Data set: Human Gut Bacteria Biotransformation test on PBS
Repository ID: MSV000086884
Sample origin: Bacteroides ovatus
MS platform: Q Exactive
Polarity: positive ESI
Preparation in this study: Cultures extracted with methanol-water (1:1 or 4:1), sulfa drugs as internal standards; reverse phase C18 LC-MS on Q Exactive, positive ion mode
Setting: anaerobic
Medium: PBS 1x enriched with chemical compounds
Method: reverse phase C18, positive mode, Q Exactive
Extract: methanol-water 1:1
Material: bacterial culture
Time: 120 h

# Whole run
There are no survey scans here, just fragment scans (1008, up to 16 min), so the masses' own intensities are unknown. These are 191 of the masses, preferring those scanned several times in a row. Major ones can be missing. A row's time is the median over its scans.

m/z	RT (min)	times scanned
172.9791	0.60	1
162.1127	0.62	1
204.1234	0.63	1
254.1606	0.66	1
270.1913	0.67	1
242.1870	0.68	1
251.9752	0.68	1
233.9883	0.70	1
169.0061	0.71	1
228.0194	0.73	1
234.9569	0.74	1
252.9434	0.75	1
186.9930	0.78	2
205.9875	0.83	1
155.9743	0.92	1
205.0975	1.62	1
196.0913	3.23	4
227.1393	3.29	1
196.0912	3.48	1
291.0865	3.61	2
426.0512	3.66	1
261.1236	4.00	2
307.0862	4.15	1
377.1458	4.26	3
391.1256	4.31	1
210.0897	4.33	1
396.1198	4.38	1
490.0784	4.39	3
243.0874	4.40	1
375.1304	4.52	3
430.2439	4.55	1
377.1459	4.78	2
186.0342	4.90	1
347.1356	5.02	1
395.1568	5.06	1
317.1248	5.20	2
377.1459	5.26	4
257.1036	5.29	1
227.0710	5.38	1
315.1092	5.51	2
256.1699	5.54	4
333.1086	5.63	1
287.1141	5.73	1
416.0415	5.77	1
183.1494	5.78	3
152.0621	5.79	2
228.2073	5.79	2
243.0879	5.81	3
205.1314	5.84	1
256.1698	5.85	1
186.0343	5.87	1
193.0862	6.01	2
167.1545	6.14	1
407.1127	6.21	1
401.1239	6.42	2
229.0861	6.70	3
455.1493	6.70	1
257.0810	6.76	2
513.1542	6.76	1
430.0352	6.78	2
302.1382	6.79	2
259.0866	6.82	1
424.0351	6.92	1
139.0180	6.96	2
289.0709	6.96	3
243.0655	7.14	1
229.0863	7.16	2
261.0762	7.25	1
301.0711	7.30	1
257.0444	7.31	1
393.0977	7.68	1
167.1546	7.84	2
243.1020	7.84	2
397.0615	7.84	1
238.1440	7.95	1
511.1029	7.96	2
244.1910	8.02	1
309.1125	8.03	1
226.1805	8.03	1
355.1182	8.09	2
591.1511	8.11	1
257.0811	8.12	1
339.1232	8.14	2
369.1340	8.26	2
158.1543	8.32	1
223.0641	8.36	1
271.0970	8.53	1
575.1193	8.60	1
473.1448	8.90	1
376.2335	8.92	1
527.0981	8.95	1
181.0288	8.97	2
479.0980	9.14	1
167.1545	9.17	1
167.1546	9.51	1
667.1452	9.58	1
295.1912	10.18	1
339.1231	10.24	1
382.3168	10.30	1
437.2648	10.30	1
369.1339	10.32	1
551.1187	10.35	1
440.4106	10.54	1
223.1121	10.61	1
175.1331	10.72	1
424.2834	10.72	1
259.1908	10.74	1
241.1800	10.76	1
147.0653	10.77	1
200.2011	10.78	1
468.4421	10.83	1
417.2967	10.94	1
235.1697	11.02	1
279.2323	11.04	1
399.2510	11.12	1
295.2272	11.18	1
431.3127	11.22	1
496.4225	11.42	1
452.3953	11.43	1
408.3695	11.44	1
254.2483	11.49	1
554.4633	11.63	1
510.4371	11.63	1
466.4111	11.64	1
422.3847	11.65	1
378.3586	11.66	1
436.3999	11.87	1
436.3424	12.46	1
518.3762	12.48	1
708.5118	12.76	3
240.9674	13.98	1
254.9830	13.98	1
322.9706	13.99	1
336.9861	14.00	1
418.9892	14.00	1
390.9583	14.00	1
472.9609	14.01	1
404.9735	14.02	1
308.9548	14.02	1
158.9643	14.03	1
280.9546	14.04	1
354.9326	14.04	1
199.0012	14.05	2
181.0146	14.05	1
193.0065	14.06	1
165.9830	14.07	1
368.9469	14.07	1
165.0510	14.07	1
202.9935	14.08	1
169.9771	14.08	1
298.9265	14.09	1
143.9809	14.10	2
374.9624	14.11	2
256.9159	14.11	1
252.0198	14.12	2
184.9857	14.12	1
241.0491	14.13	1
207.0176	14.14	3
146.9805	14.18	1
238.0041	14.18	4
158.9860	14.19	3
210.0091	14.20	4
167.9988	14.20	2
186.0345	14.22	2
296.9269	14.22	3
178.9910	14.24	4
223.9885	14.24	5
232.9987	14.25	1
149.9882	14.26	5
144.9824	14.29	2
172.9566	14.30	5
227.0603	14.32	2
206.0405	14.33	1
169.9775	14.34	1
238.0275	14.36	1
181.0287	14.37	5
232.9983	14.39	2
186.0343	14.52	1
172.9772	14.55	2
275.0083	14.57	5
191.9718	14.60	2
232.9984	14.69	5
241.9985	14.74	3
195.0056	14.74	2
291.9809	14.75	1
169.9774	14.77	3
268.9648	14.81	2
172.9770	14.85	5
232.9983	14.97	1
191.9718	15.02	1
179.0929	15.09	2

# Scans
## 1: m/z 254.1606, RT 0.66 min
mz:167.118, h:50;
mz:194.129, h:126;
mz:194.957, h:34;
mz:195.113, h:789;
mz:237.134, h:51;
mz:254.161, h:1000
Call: Tentatively Verpacamide A, NC(N)=NCCCC1NC(=O)C2CCCN2C1=O or a related isomer (C11H19N5O2, [M+H]+). Estimated probability 0.60.
Assigned peaks: 167.118: C9H15N2O+ (loss of C2H5N3O); 194.129: C10H16N3O+ (loss of CH4N2O); 195.113: C10H15N2O2+ (loss of CH5N3); 237.134: C11H17N4O2+ (loss of NH3); 254.161: precursor

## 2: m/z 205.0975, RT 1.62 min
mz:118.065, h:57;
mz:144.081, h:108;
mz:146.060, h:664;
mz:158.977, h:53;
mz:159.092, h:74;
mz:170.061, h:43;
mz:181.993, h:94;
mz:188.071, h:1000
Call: Putatively Tryptophan (C11H12N2O2, [M+H]+): NC(Cc1c[nH]c2ccccc12)C(=O)O Could also be O=C(O)CNCc1c[nH]c2ccccc12.
Assigned peaks: 118.065: C8H8N+ (loss of C3H5NO2); 144.081: C10H10N+ (loss of CH3NO2); 146.060: C9H8NO+ (loss of C2H5NO); 159.092: C10H11N2+ (loss of CH2O2); 170.061: C11H8NO+ (loss of H2O + NH3); 188.071: C11H10NO2+ (loss of NH3)

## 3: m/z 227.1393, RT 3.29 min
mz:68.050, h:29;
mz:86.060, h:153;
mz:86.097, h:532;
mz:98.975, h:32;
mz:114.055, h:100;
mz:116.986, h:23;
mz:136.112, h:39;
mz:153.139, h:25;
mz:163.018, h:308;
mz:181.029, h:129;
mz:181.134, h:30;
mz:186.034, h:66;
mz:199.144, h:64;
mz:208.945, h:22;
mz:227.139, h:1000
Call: Tentatively cyclo(L-Leu-L-4-Hyp), CC(C)CC1NC(=O)C2CC(O)CN2C1=O or a related isomer (C11H18N2O3, [M+H]+). Estimated probability 0.64.
Assigned peaks: 68.050: C4H6N+; 86.060: C4H8NO+; 86.097: C5H12N+; 114.055: C5H8NO2+; 136.112: C9H14N+ (loss of C2H5NO3); 153.139: C9H17N2+ (loss of C2H2O3); 181.134: C10H17N2O+ (loss of CH2O2); 199.144: C10H19N2O2+ (loss of CO); 227.139: precursor
Ranked candidates for C11H18N2O3 [M+H]+: 16% cyclo(L-Leu-L-4-Hyp), CC(C)CC1NC(=O)C2CC(O)CN2C1=O; 16% CC(C)CC1NC(=O)C2C(O)CCN2C1=O; 6% CCC(C)C1NC(=O)C2CC(O)CN2C1=O; 5% CC(C)CC1N=C(O)C2CCC(O)N2C1=O; 57% something else

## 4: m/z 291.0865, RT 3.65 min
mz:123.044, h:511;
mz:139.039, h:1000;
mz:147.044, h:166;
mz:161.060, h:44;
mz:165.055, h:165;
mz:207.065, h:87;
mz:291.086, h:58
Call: [M+H]+ of epicatechin (C15H14O6); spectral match. c1(O)cc(O)c2c(c1)OC(c1ccc(O)c(O)c1)C(O)C2 The isomer 3`,4,4`,5,7-Pentahydroxyflavan (Oc1cc(O)c2c(c1)OC(c1ccc(O)c(O)c1)CC2O) fits about as well.
Assigned peaks: 123.044: C7H7O2+; 139.039: C7H7O3+; 147.044: C9H7O2+; 161.060: C10H9O2+; 165.055: C9H9O3+; 207.065: C11H11O4+ (loss of C4H4O2); 291.086: precursor

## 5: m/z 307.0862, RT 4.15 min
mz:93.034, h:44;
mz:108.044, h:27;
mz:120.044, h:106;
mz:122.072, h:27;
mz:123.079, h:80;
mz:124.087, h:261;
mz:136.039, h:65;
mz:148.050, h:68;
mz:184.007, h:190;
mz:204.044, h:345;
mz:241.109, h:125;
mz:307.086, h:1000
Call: [M+H]+ of C13H14N4O3S, probably Cc1cc(C)nc(NS(=O)(=O)c2ccc(NC=O)cc2)n1. Estimated probability 0.73. Class: Benzene and substituted derivatives.
Assigned peaks: 93.034: C6H5O+; 108.044: C6H6NO+; 120.044: C7H6NO+ (*c1ccc(NC=O)cc1); 122.072: C6H8N3+ (*Nc1nc(C)cc(C)n1); 123.079: C6H9N3+•; 124.087: C6H10N3+ (*Nc1nc(C)cc(C)n1); 136.039: C7H6NO2+; 148.050: C7H6N3O+; 184.007: C7H6NO3S+ (*S(=O)(=O)c1ccc(NC=O)cc1); 204.044: C6H10N3O3S+; 241.109: C13H13N4O+ (loss of H2O2S); 307.086: precursor
Ranked candidates for C13H14N4O3S [M+H]+: 73% Cc1cc(C)nc(NS(=O)(=O)c2ccc(NC=O)cc2)n1; 27% something else

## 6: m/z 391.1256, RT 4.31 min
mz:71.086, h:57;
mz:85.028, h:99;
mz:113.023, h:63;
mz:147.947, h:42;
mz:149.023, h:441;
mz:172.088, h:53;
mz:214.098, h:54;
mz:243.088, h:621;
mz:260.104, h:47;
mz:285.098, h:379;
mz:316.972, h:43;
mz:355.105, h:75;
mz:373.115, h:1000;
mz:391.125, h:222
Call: Tentatively Cc1cc2nc3c(=O)[nH]c(=O)nc-3n(CC(O)C(O)C(O)C(=O)O)c2cc1C (C17H18N4O7, [M+H]+). Estimated probability 0.60. Class: Pteridines and derivatives.
Assigned peaks: 71.086: C5H11+; 85.028: C4H5O2+; 113.023: C5H5O3+; 149.023: C8H5O3+; 172.088: C10H10N3+; 214.098: C12H12N3O+; 243.088: C12H11N4O2+; 260.104: C13H14N3O3+; 373.115: C17H17N4O6+ (loss of H2O); 391.125: precursor
Ranked candidates for C17H18N4O7 [M+H]+: 60% Cc1cc2nc3c(=O)[nH]c(=O)nc-3n(CC(O)C(O)C(O)C(=O)O)c2cc1C; 40% something else

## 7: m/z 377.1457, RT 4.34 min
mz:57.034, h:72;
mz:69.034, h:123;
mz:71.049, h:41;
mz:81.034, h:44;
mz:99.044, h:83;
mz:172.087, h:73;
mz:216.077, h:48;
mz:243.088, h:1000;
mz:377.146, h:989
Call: [M+H]+, C17H20N4O6, Cc1cc2nc3c(=O)[nH]c(=O)nc-3n(CC(O)C(O)C(O)CO)c2cc1C, Riboflavin [level 2].
Assigned peaks: 57.034: C3H5O+; 69.034: C4H5O+; 71.049: C4H7O+; 81.034: C5H5O+; 99.044: C5H7O2+; 172.087: C10H10N3+; 216.077: C11H10N3O2+; 243.088: C12H11N4O2+ (*n1c2nc(=O)[nH]c(=O)c-2nc2cc(C)c(C)cc21); 377.146: precursor

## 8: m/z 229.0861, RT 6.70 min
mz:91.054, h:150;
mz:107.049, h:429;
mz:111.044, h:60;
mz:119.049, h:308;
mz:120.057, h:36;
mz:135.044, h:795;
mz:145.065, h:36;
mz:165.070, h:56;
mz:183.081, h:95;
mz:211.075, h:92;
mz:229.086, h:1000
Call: [M+H]+ of C14H12O3, probably O=C1C=C(C=Cc2ccc(O)cc2)C=C(O)C1. Estimated probability 0.75.
Assigned peaks: 91.054: C7H7+ benzyl/tropylium; 107.049: C7H7O+; 111.044: C6H7O2+ (*C1=CC(=O)CC(O)=C1); 119.049: C8H7O+ (*C=Cc1ccc(O)cc1); 135.044: C8H7O2+ (*C=CC1=CC(=O)CC(O)=C1); 145.065: C10H9O+ (loss of C4H4O2); 165.070: C13H9+ (loss of CH2O2 + H2O); 183.081: C13H11O+ (loss of CH2O2); 211.075: C14H11O2+ (loss of H2O); 229.086: precursor
Ranked candidates for C14H12O3 [M+H]+: 75% O=C1C=C(C=Cc2ccc(O)cc2)C=C(O)C1; 25% something else

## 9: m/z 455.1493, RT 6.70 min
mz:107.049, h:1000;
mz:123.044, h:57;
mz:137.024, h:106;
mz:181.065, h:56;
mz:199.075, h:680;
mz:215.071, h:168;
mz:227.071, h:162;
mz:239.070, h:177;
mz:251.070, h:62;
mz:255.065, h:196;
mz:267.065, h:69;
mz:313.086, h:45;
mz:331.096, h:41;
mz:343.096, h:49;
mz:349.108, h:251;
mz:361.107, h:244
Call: epsilon-viniferin, C28H22O6, [M+H]+, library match (level 2). SMILES Oc1ccc(C=Cc2cc(O)cc3c2C(c2cc(O)cc(O)c2)C(c2ccc(O)cc2)O3)cc1.
Assigned peaks: 107.049: C7H7O+; 123.044: C7H7O2+; 137.024: C7H5O3+; 199.075: C13H11O2+; 215.071: C13H11O3+; 227.071: C14H11O3+; 239.070: C15H11O3+; 251.070: C16H11O3+; 255.065: C15H11O4+; 267.065: C16H11O4+; 343.096: C22H15O4+; 349.108: C21H17O5+; 361.107: C22H17O5+ (loss of C6H6O)

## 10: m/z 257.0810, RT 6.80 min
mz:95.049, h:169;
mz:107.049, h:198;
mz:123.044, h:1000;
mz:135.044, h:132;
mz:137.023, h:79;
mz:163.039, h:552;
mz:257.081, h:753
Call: Neutral formula C15H12O4 ([M+H]+); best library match Dihydrodaidzein, SMILES Oc1ccc(C2COc3cc(O)ccc3C2=O)cc1.
Assigned peaks: 95.049: C6H7O+ (*c1ccc(O)cc1); 107.049: C7H7O+; 123.044: C7H7O2+; 135.044: C8H7O2+; 137.023: C7H5O3+; 163.039: C9H7O3+ (*C1COc2cc(O)ccc2C1=O); 257.081: precursor

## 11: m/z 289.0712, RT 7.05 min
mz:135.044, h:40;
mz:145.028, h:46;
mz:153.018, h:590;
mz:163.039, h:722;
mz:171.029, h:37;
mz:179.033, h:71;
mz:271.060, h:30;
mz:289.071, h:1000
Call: Level 2: Eriodictyol | C15H12O6 | [M+H]+ | O=C1CC(c2ccc(O)c(O)c2)Oc2cc(O)cc(O)c21 Alternative with the same formula: O=C1c2cc(O)cc(O)c2OCC1c1ccc(O)c(O)c1.
Assigned peaks: 135.044: C8H7O2+; 145.028: C9H5O2+; 153.018: C7H5O4+; 163.039: C9H7O3+; 171.029: C7H7O5+; 179.033: C9H7O4+; 271.060: C15H11O5+ (loss of H2O); 289.071: precursor

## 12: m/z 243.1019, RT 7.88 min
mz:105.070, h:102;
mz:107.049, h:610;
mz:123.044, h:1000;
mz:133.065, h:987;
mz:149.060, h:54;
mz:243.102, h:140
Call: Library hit: Equol; C15H14O3; [M+H]+; Oc1ccc(C2COc3cc(O)ccc3C2)cc1.
Assigned peaks: 105.070: C8H9+; 107.049: C7H7O+ hydroxybenzyl; 123.044: C7H7O2+; 133.065: C9H9O+; 149.060: C9H9O2+ (*C1COc2cc(O)ccc2C1); 243.102: precursor

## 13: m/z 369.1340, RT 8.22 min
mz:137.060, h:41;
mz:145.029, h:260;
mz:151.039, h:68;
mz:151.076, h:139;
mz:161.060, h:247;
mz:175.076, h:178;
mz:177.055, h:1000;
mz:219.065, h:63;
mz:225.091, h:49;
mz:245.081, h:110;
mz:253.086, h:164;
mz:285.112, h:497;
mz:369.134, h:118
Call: C21H20O6, seen as [M+H]+. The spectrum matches curcumin, COc1cc(C=CC(=O)CC(=O)C=Cc2ccc(O)c(OC)c2)ccc1O (MSI level 2). The spectrum does not separate it from COc1ccc(C=CC(=O)CC(=O)C=Cc2cccc(O)c2OC)cc1O.
Assigned peaks: 137.060: C8H9O2+; 145.029: C9H5O2+; 151.039: C8H7O3+; 151.076: C9H11O2+; 161.060: C10H9O2+; 175.076: C11H11O2+; 177.055: C10H9O3+; 219.065: C12H11O4+; 225.091: C15H13O2+; 245.081: C14H13O4+; 253.086: C16H13O3+; 285.112: C17H17O4+ (loss of C4H4O2); 369.134: precursor

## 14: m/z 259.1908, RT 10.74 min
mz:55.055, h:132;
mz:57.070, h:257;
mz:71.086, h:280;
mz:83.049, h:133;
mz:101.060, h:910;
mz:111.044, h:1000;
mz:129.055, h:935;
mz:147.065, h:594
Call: [M+H]+ of C14H26O4; probably Mono(2-ethylhexyl) adipate, CCCCC(CC)COC(=O)CCCCC(=O)O or a near isomer. Estimated probability 0.83.
Assigned peaks: 55.055: C4H7+; 57.070: C4H9+; 71.086: C5H11+; 83.049: C5H7O+; 101.060: C5H9O2+; 111.044: C6H7O2+; 129.055: C6H9O3+; 147.065: C6H11O4+
Ranked candidates for C14H26O4 [M+H]+: 40% Mono(2-ethylhexyl) adipate, CCCCC(CC)COC(=O)CCCCC(=O)O; 4% Diisobutyl adipate, CC(C)COC(=O)CCCCC(=O)OCC(C)C; 56% something else

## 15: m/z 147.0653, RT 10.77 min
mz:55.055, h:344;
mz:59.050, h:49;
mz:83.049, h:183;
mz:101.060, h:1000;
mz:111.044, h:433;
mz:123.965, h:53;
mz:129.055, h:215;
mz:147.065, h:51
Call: Putatively adipic acid (C6H10O4, [M+H]+): O=C(O)CCCCC(=O)O.
Assigned peaks: 55.055: C4H7+ (loss of C2H4O4); 59.050: C3H7O+ (loss of C3H4O3); 83.049: C5H7O+ (loss of CH2O2 + H2O); 101.060: C5H9O2+ (loss of CH2O2); 111.044: C6H7O2+ (loss of 2 H2O); 129.055: C6H9O3+ (loss of H2O); 147.065: precursor

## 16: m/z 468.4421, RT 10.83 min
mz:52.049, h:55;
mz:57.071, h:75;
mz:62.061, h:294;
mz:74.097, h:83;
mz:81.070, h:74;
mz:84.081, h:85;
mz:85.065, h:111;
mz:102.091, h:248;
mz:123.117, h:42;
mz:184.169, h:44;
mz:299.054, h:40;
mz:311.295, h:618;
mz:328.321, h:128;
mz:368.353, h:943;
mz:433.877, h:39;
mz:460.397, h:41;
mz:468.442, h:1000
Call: [M+H]+ of C29H57NO3; probably CCCCCCCCCCCCCCCCCC(=O)OCCN1C(C)(C)CC(O)CC1(C)C or a near isomer. Estimated probability 0.71. Class: Fatty Acyls.
Assigned peaks: 57.071: C4H9+; 62.061: C2H8NO+; 74.097: C4H12N+; 81.070: C6H9+; 84.081: C5H10N+; 85.065: C5H9O+; 102.091: C5H12NO+; 123.117: C9H15+; 184.169: C11H22NO+; 311.295: C20H39O2+; 328.321: C20H42NO2+; 368.353: C23H46NO2+; 468.442: precursor

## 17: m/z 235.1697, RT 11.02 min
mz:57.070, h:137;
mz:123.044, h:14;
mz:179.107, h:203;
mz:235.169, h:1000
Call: [M+H]+ of C15H22O2, probably 3,5-Ditert-butyl-4-hydroxybenzaldehyde, CC(C)(C)c1cc(C=O)cc(C(C)(C)C)c1O. Estimated probability 0.88.
Assigned peaks: 57.070: C4H9+ (*C(C)(C)C); 123.044: C7H7O2+; 179.107: C11H15O2+ (*c1cc(C=O)cc(C(C)(C)C)c1O); 235.169: precursor
Ranked candidates for C15H22O2 [M+H]+: 88% 3,5-Ditert-butyl-4-hydroxybenzaldehyde, CC(C)(C)c1cc(C=O)cc(C(C)(C)C)c1O; 6% 3,5-Di-tert-butylsalicylaldehyde, CC(C)(C)c1cc(C=O)c(O)c(C(C)(C)C)c1; 6% something else

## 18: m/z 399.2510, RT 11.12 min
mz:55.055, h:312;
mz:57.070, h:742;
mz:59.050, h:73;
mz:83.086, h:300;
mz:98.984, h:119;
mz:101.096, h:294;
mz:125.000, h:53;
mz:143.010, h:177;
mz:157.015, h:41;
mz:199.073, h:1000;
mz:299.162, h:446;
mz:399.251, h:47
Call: Best structure, with high confidence: Tri(butoxyethyl)phosphate, CCCCOCCOP(=O)(OCCOCCCC)OCCOCCCC (C18H39O7P, [M+H]+). Estimated probability 0.97.
Assigned peaks: 55.055: C4H7+; 57.070: C4H9+ (*CCCC); 59.050: C3H7O+; 83.086: C6H11+; 98.984: H4O4P+; 101.096: C6H13O+ (*CCOCCCC); 125.000: C2H6O4P+; 143.010: C2H8O5P+; 199.073: C6H16O5P+; 299.162: C12H28O6P+ (*OP(=O)(OCCOCCCC)OCCOCCCC); 399.251: precursor
Ranked candidates for C18H39O7P [M+H]+: 97% Tri(butoxyethyl)phosphate, CCCCOCCOP(=O)(OCCOCCCC)OCCOCCCC; 3% something else

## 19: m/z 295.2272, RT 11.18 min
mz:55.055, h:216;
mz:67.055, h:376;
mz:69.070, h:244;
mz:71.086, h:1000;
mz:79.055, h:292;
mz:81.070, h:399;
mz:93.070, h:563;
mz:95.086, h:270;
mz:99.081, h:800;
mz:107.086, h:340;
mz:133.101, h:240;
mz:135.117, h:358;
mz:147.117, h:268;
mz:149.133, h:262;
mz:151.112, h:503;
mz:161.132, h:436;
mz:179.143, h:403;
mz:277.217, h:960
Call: A weak lead: FA 18:3;O, C18H30O3, [M+H]+. Estimated probability 0.54.
Assigned peaks: 55.055: C4H7+; 67.055: C5H7+; 69.070: C5H9+; 71.086: C5H11+; 79.055: C6H7+; 81.070: C6H9+; 93.070: C7H9+; 95.086: C7H11+; 99.081: C6H11O+; 107.086: C8H11+; 133.101: C10H13+; 135.117: C10H15+; 147.117: C11H15+; 149.133: C11H17+; 151.112: C10H15O+; 161.132: C12H17+; 179.143: C12H19O+; 277.217: C18H29O2+ (loss of H2O)

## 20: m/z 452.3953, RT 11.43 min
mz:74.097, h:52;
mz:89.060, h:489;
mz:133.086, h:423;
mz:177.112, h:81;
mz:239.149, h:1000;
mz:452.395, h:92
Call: [M+NH4]+ of C24H50O6; probably CCCCCCCCCCCCCCOCCOCCOCCOCCOCCO or a near isomer. Estimated probability 0.74.
Assigned peaks: 239.149: C10H23O6+; 452.395: precursor

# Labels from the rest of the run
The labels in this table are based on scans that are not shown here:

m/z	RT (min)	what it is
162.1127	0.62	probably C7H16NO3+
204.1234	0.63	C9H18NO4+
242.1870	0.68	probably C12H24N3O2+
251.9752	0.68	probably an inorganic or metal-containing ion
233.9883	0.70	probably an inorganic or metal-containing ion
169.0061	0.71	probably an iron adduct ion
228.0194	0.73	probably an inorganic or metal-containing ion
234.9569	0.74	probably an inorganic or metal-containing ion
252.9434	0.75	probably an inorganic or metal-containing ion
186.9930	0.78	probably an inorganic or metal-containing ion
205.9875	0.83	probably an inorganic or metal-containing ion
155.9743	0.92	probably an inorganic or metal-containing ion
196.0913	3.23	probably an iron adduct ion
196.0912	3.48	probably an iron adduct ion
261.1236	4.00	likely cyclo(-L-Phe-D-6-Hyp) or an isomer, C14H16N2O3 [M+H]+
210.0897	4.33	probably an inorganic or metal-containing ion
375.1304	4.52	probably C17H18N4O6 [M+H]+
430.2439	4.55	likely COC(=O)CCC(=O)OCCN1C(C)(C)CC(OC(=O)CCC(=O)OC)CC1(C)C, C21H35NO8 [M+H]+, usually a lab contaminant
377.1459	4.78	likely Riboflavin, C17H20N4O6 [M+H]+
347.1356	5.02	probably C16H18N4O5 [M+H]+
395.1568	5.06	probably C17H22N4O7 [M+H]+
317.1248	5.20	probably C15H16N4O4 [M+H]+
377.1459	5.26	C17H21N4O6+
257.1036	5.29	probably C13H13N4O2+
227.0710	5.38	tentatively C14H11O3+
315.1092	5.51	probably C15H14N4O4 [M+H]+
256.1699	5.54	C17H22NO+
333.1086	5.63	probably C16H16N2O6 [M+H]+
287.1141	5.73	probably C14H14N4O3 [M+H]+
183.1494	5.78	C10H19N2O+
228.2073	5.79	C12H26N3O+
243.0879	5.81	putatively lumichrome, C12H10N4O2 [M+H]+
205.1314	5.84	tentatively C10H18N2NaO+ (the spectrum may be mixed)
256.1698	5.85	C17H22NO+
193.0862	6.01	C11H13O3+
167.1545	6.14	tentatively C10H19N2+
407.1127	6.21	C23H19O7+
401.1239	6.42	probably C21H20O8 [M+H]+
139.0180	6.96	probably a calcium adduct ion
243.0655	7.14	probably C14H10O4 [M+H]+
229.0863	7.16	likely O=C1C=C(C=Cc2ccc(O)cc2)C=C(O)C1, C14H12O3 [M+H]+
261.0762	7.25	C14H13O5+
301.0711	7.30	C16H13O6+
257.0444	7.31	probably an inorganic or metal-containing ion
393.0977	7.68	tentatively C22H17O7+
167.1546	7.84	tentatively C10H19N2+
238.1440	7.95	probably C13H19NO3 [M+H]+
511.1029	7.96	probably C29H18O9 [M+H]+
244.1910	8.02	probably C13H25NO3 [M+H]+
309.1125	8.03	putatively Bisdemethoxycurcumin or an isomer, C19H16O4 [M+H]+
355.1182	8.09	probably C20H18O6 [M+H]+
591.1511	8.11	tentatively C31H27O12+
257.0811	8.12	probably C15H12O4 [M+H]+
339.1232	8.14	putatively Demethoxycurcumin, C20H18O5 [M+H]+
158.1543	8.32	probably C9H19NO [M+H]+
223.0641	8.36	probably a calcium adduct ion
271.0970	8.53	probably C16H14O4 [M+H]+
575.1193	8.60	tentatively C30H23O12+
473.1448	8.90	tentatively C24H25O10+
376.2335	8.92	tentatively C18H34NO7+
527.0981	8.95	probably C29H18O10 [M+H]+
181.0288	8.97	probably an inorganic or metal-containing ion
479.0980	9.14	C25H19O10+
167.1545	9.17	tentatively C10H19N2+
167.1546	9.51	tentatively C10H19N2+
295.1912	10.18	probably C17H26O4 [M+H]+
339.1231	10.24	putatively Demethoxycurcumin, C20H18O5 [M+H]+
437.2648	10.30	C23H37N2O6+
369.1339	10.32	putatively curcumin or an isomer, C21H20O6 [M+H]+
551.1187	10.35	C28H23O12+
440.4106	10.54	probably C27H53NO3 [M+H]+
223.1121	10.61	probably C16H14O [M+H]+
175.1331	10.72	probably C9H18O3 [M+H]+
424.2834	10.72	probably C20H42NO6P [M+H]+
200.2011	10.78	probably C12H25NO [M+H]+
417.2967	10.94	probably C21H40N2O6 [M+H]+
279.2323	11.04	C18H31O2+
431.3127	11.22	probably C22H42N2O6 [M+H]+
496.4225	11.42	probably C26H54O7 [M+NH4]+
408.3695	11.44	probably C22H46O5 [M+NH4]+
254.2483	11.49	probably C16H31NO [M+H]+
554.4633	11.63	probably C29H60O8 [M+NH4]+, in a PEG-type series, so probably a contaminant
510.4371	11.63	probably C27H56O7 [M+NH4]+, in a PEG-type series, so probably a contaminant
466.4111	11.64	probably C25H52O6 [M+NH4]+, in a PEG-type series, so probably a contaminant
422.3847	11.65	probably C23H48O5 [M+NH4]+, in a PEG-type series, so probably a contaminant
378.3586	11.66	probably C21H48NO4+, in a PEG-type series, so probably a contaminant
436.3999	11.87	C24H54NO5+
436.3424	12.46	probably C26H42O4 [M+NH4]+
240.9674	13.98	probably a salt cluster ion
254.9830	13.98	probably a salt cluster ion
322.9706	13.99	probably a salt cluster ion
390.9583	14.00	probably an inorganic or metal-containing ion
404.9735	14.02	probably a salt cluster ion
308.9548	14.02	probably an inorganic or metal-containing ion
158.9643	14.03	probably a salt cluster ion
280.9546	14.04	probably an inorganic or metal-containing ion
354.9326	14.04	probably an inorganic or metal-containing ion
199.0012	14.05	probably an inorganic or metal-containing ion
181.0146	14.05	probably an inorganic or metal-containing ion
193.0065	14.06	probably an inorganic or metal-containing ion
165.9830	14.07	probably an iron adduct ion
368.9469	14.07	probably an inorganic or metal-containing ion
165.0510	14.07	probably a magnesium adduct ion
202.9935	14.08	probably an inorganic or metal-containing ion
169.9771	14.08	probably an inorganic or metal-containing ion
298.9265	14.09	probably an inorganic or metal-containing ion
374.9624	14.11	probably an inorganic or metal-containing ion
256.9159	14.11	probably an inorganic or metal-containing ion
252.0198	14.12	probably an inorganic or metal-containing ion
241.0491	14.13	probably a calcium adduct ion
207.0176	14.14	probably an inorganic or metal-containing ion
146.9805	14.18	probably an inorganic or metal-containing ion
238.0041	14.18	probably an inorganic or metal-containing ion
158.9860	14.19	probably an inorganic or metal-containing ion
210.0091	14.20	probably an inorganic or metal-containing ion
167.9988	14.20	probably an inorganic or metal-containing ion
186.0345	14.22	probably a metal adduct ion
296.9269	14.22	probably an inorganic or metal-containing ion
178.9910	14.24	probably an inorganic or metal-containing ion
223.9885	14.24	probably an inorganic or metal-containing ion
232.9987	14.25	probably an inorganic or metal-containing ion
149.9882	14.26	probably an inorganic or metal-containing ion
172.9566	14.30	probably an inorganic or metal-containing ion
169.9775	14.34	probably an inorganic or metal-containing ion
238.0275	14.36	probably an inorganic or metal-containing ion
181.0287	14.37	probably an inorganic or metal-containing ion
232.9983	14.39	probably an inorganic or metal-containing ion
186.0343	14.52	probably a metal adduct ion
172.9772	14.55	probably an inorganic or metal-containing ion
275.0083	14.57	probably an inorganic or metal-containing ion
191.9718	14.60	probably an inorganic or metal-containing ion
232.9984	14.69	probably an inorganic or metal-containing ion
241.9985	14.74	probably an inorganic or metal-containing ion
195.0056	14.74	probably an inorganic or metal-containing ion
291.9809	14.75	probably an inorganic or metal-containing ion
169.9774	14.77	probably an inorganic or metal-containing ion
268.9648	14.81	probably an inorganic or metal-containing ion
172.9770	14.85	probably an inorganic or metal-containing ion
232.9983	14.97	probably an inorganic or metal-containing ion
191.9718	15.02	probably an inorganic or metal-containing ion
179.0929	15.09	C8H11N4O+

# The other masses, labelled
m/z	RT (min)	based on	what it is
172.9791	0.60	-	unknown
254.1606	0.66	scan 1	tentatively Verpacamide A or an isomer, C11H19N5O2 [M+H]+
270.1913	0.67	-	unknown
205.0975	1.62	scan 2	putatively Tryptophan or an isomer, C11H12N2O2 [M+H]+
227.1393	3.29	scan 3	tentatively cyclo(L-Leu-L-4-Hyp) or an isomer, C11H18N2O3 [M+H]+
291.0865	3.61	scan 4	putatively epicatechin or an isomer, C15H14O6 [M+H]+
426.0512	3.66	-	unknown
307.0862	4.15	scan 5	likely Cc1cc(C)nc(NS(=O)(=O)c2ccc(NC=O)cc2)n1, C13H14N4O3S [M+H]+
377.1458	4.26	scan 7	putatively Riboflavin, C17H20N4O6 [M+H]+
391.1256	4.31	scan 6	tentatively Cc1cc2nc3c(=O)[nH]c(=O)nc-3n(CC(O)C(O)C(O)C(=O)O)c2cc1C, C17H18N4O7 [M+H]+
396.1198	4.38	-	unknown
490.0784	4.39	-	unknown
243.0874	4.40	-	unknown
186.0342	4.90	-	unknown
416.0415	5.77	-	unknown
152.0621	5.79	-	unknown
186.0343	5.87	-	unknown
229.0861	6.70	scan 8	likely O=C1C=C(C=Cc2ccc(O)cc2)C=C(O)C1, C14H12O3 [M+H]+
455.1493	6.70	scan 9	putatively epsilon-viniferin, C28H22O6 [M+H]+
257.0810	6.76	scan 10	putatively Dihydrodaidzein, C15H12O4 [M+H]+
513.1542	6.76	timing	probably [2M+H]+ of the molecule that gives 257.0810 (putatively Dihydrodaidzein)
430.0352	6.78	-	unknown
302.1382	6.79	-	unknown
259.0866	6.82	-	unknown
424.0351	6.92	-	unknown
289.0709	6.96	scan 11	putatively Eriodictyol or an isomer, C15H12O6 [M+H]+
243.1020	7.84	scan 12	putatively Equol, C15H14O3 [M+H]+
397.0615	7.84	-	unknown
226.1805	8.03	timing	probably [M+H-H2O]+ of the molecule that gives 244.1910 (C13H25NO3)
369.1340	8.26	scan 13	putatively curcumin or an isomer, C21H20O6 [M+H]+
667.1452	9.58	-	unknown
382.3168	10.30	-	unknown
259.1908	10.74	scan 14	likely Mono(2-ethylhexyl) adipate or an isomer, C14H26O4 [M+H]+, usually a lab contaminant
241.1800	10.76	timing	probably [M+H-H2O]+ of the molecule that gives 259.1908 (likely Mono(2-ethylhexyl) adipate or an isomer), usually a lab contaminant
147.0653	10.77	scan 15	putatively adipic acid, C6H10O4 [M+H]+
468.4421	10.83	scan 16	likely CCCCCCCCCCCCCCCCCC(=O)OCCN1C(C)(C)CC(O)CC1(C)C or an isomer, C29H57NO3 [M+H]+, usually a lab contaminant
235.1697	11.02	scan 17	likely 3,5-Ditert-butyl-4-hydroxybenzaldehyde, C15H22O2 [M+H]+, usually a lab contaminant
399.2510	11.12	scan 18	Tri(butoxyethyl)phosphate, C18H39O7P [M+H]+, usually a lab contaminant
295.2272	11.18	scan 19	tentatively FA 18:3;O, C18H30O3 [M+H]+
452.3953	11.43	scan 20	likely CCCCCCCCCCCCCCOCCOCCOCCOCCOCCO or an isomer, C24H50O6 [M+NH4]+, usually a lab contaminant
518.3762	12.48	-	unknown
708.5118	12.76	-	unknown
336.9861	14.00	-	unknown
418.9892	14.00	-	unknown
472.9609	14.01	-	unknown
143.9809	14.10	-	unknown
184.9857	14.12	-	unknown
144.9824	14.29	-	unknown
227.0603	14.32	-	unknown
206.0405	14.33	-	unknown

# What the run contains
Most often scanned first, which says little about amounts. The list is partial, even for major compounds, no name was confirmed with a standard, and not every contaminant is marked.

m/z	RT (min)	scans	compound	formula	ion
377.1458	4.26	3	putatively Riboflavin	C17H20N4O6	[M+H]+
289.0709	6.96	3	putatively Eriodictyol or an isomer	C15H12O6	[M+H]+
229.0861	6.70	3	likely O=C1C=C(C=Cc2ccc(O)cc2)C=C(O)C1	C14H12O3	[M+H]+
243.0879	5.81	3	putatively lumichrome	C12H10N4O2	[M+H]+
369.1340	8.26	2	putatively curcumin or an isomer	C21H20O6	[M+H]+
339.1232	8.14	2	putatively Demethoxycurcumin	C20H18O5	[M+H]+
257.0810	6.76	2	putatively Dihydrodaidzein	C15H12O4	[M+H]+
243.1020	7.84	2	putatively Equol	C15H14O3	[M+H]+
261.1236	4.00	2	likely cyclo(-L-Phe-D-6-Hyp) or an isomer	C14H16N2O3	[M+H]+
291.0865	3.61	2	putatively epicatechin or an isomer	C15H14O6	[M+H]+
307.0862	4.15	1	likely Cc1cc(C)nc(NS(=O)(=O)c2ccc(NC=O)cc2)n1	C13H14N4O3S	[M+H]+
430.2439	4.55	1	likely COC(=O)CCC(=O)OCCN1C(C)(C)CC(OC(=O)CCC(=O)OC)CC1(C)C, usually a lab contaminant	C21H35NO8	[M+H]+
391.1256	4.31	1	tentatively Cc1cc2nc3c(=O)[nH]c(=O)nc-3n(CC(O)C(O)C(O)C(=O)O)c2cc1C	C17H18N4O7	[M+H]+
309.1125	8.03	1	putatively Bisdemethoxycurcumin or an isomer	C19H16O4	[M+H]+
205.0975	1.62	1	putatively Tryptophan or an isomer	C11H12N2O2	[M+H]+
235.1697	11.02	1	likely 3,5-Ditert-butyl-4-hydroxybenzaldehyde, usually a lab contaminant	C15H22O2	[M+H]+
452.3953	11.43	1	likely CCCCCCCCCCCCCCOCCOCCOCCOCCOCCO or an isomer, usually a lab contaminant	C24H50O6	[M+NH4]+
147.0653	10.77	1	putatively adipic acid	C6H10O4	[M+H]+
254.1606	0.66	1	tentatively Verpacamide A or an isomer	C11H19N5O2	[M+H]+
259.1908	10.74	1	likely Mono(2-ethylhexyl) adipate or an isomer, usually a lab contaminant	C14H26O4	[M+H]+
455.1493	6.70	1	putatively epsilon-viniferin	C28H22O6	[M+H]+
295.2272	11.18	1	tentatively FA 18:3;O	C18H30O3	[M+H]+
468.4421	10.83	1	likely CCCCCCCCCCCCCCCCCC(=O)OCCN1C(C)(C)CC(O)CC1(C)C or an isomer, usually a lab contaminant	C29H57NO3	[M+H]+
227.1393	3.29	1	tentatively cyclo(L-Leu-L-4-Hyp) or an isomer	C11H18N2O3	[M+H]+
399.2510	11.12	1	Tri(butoxyethyl)phosphate, usually a lab contaminant	C18H39O7P	[M+H]+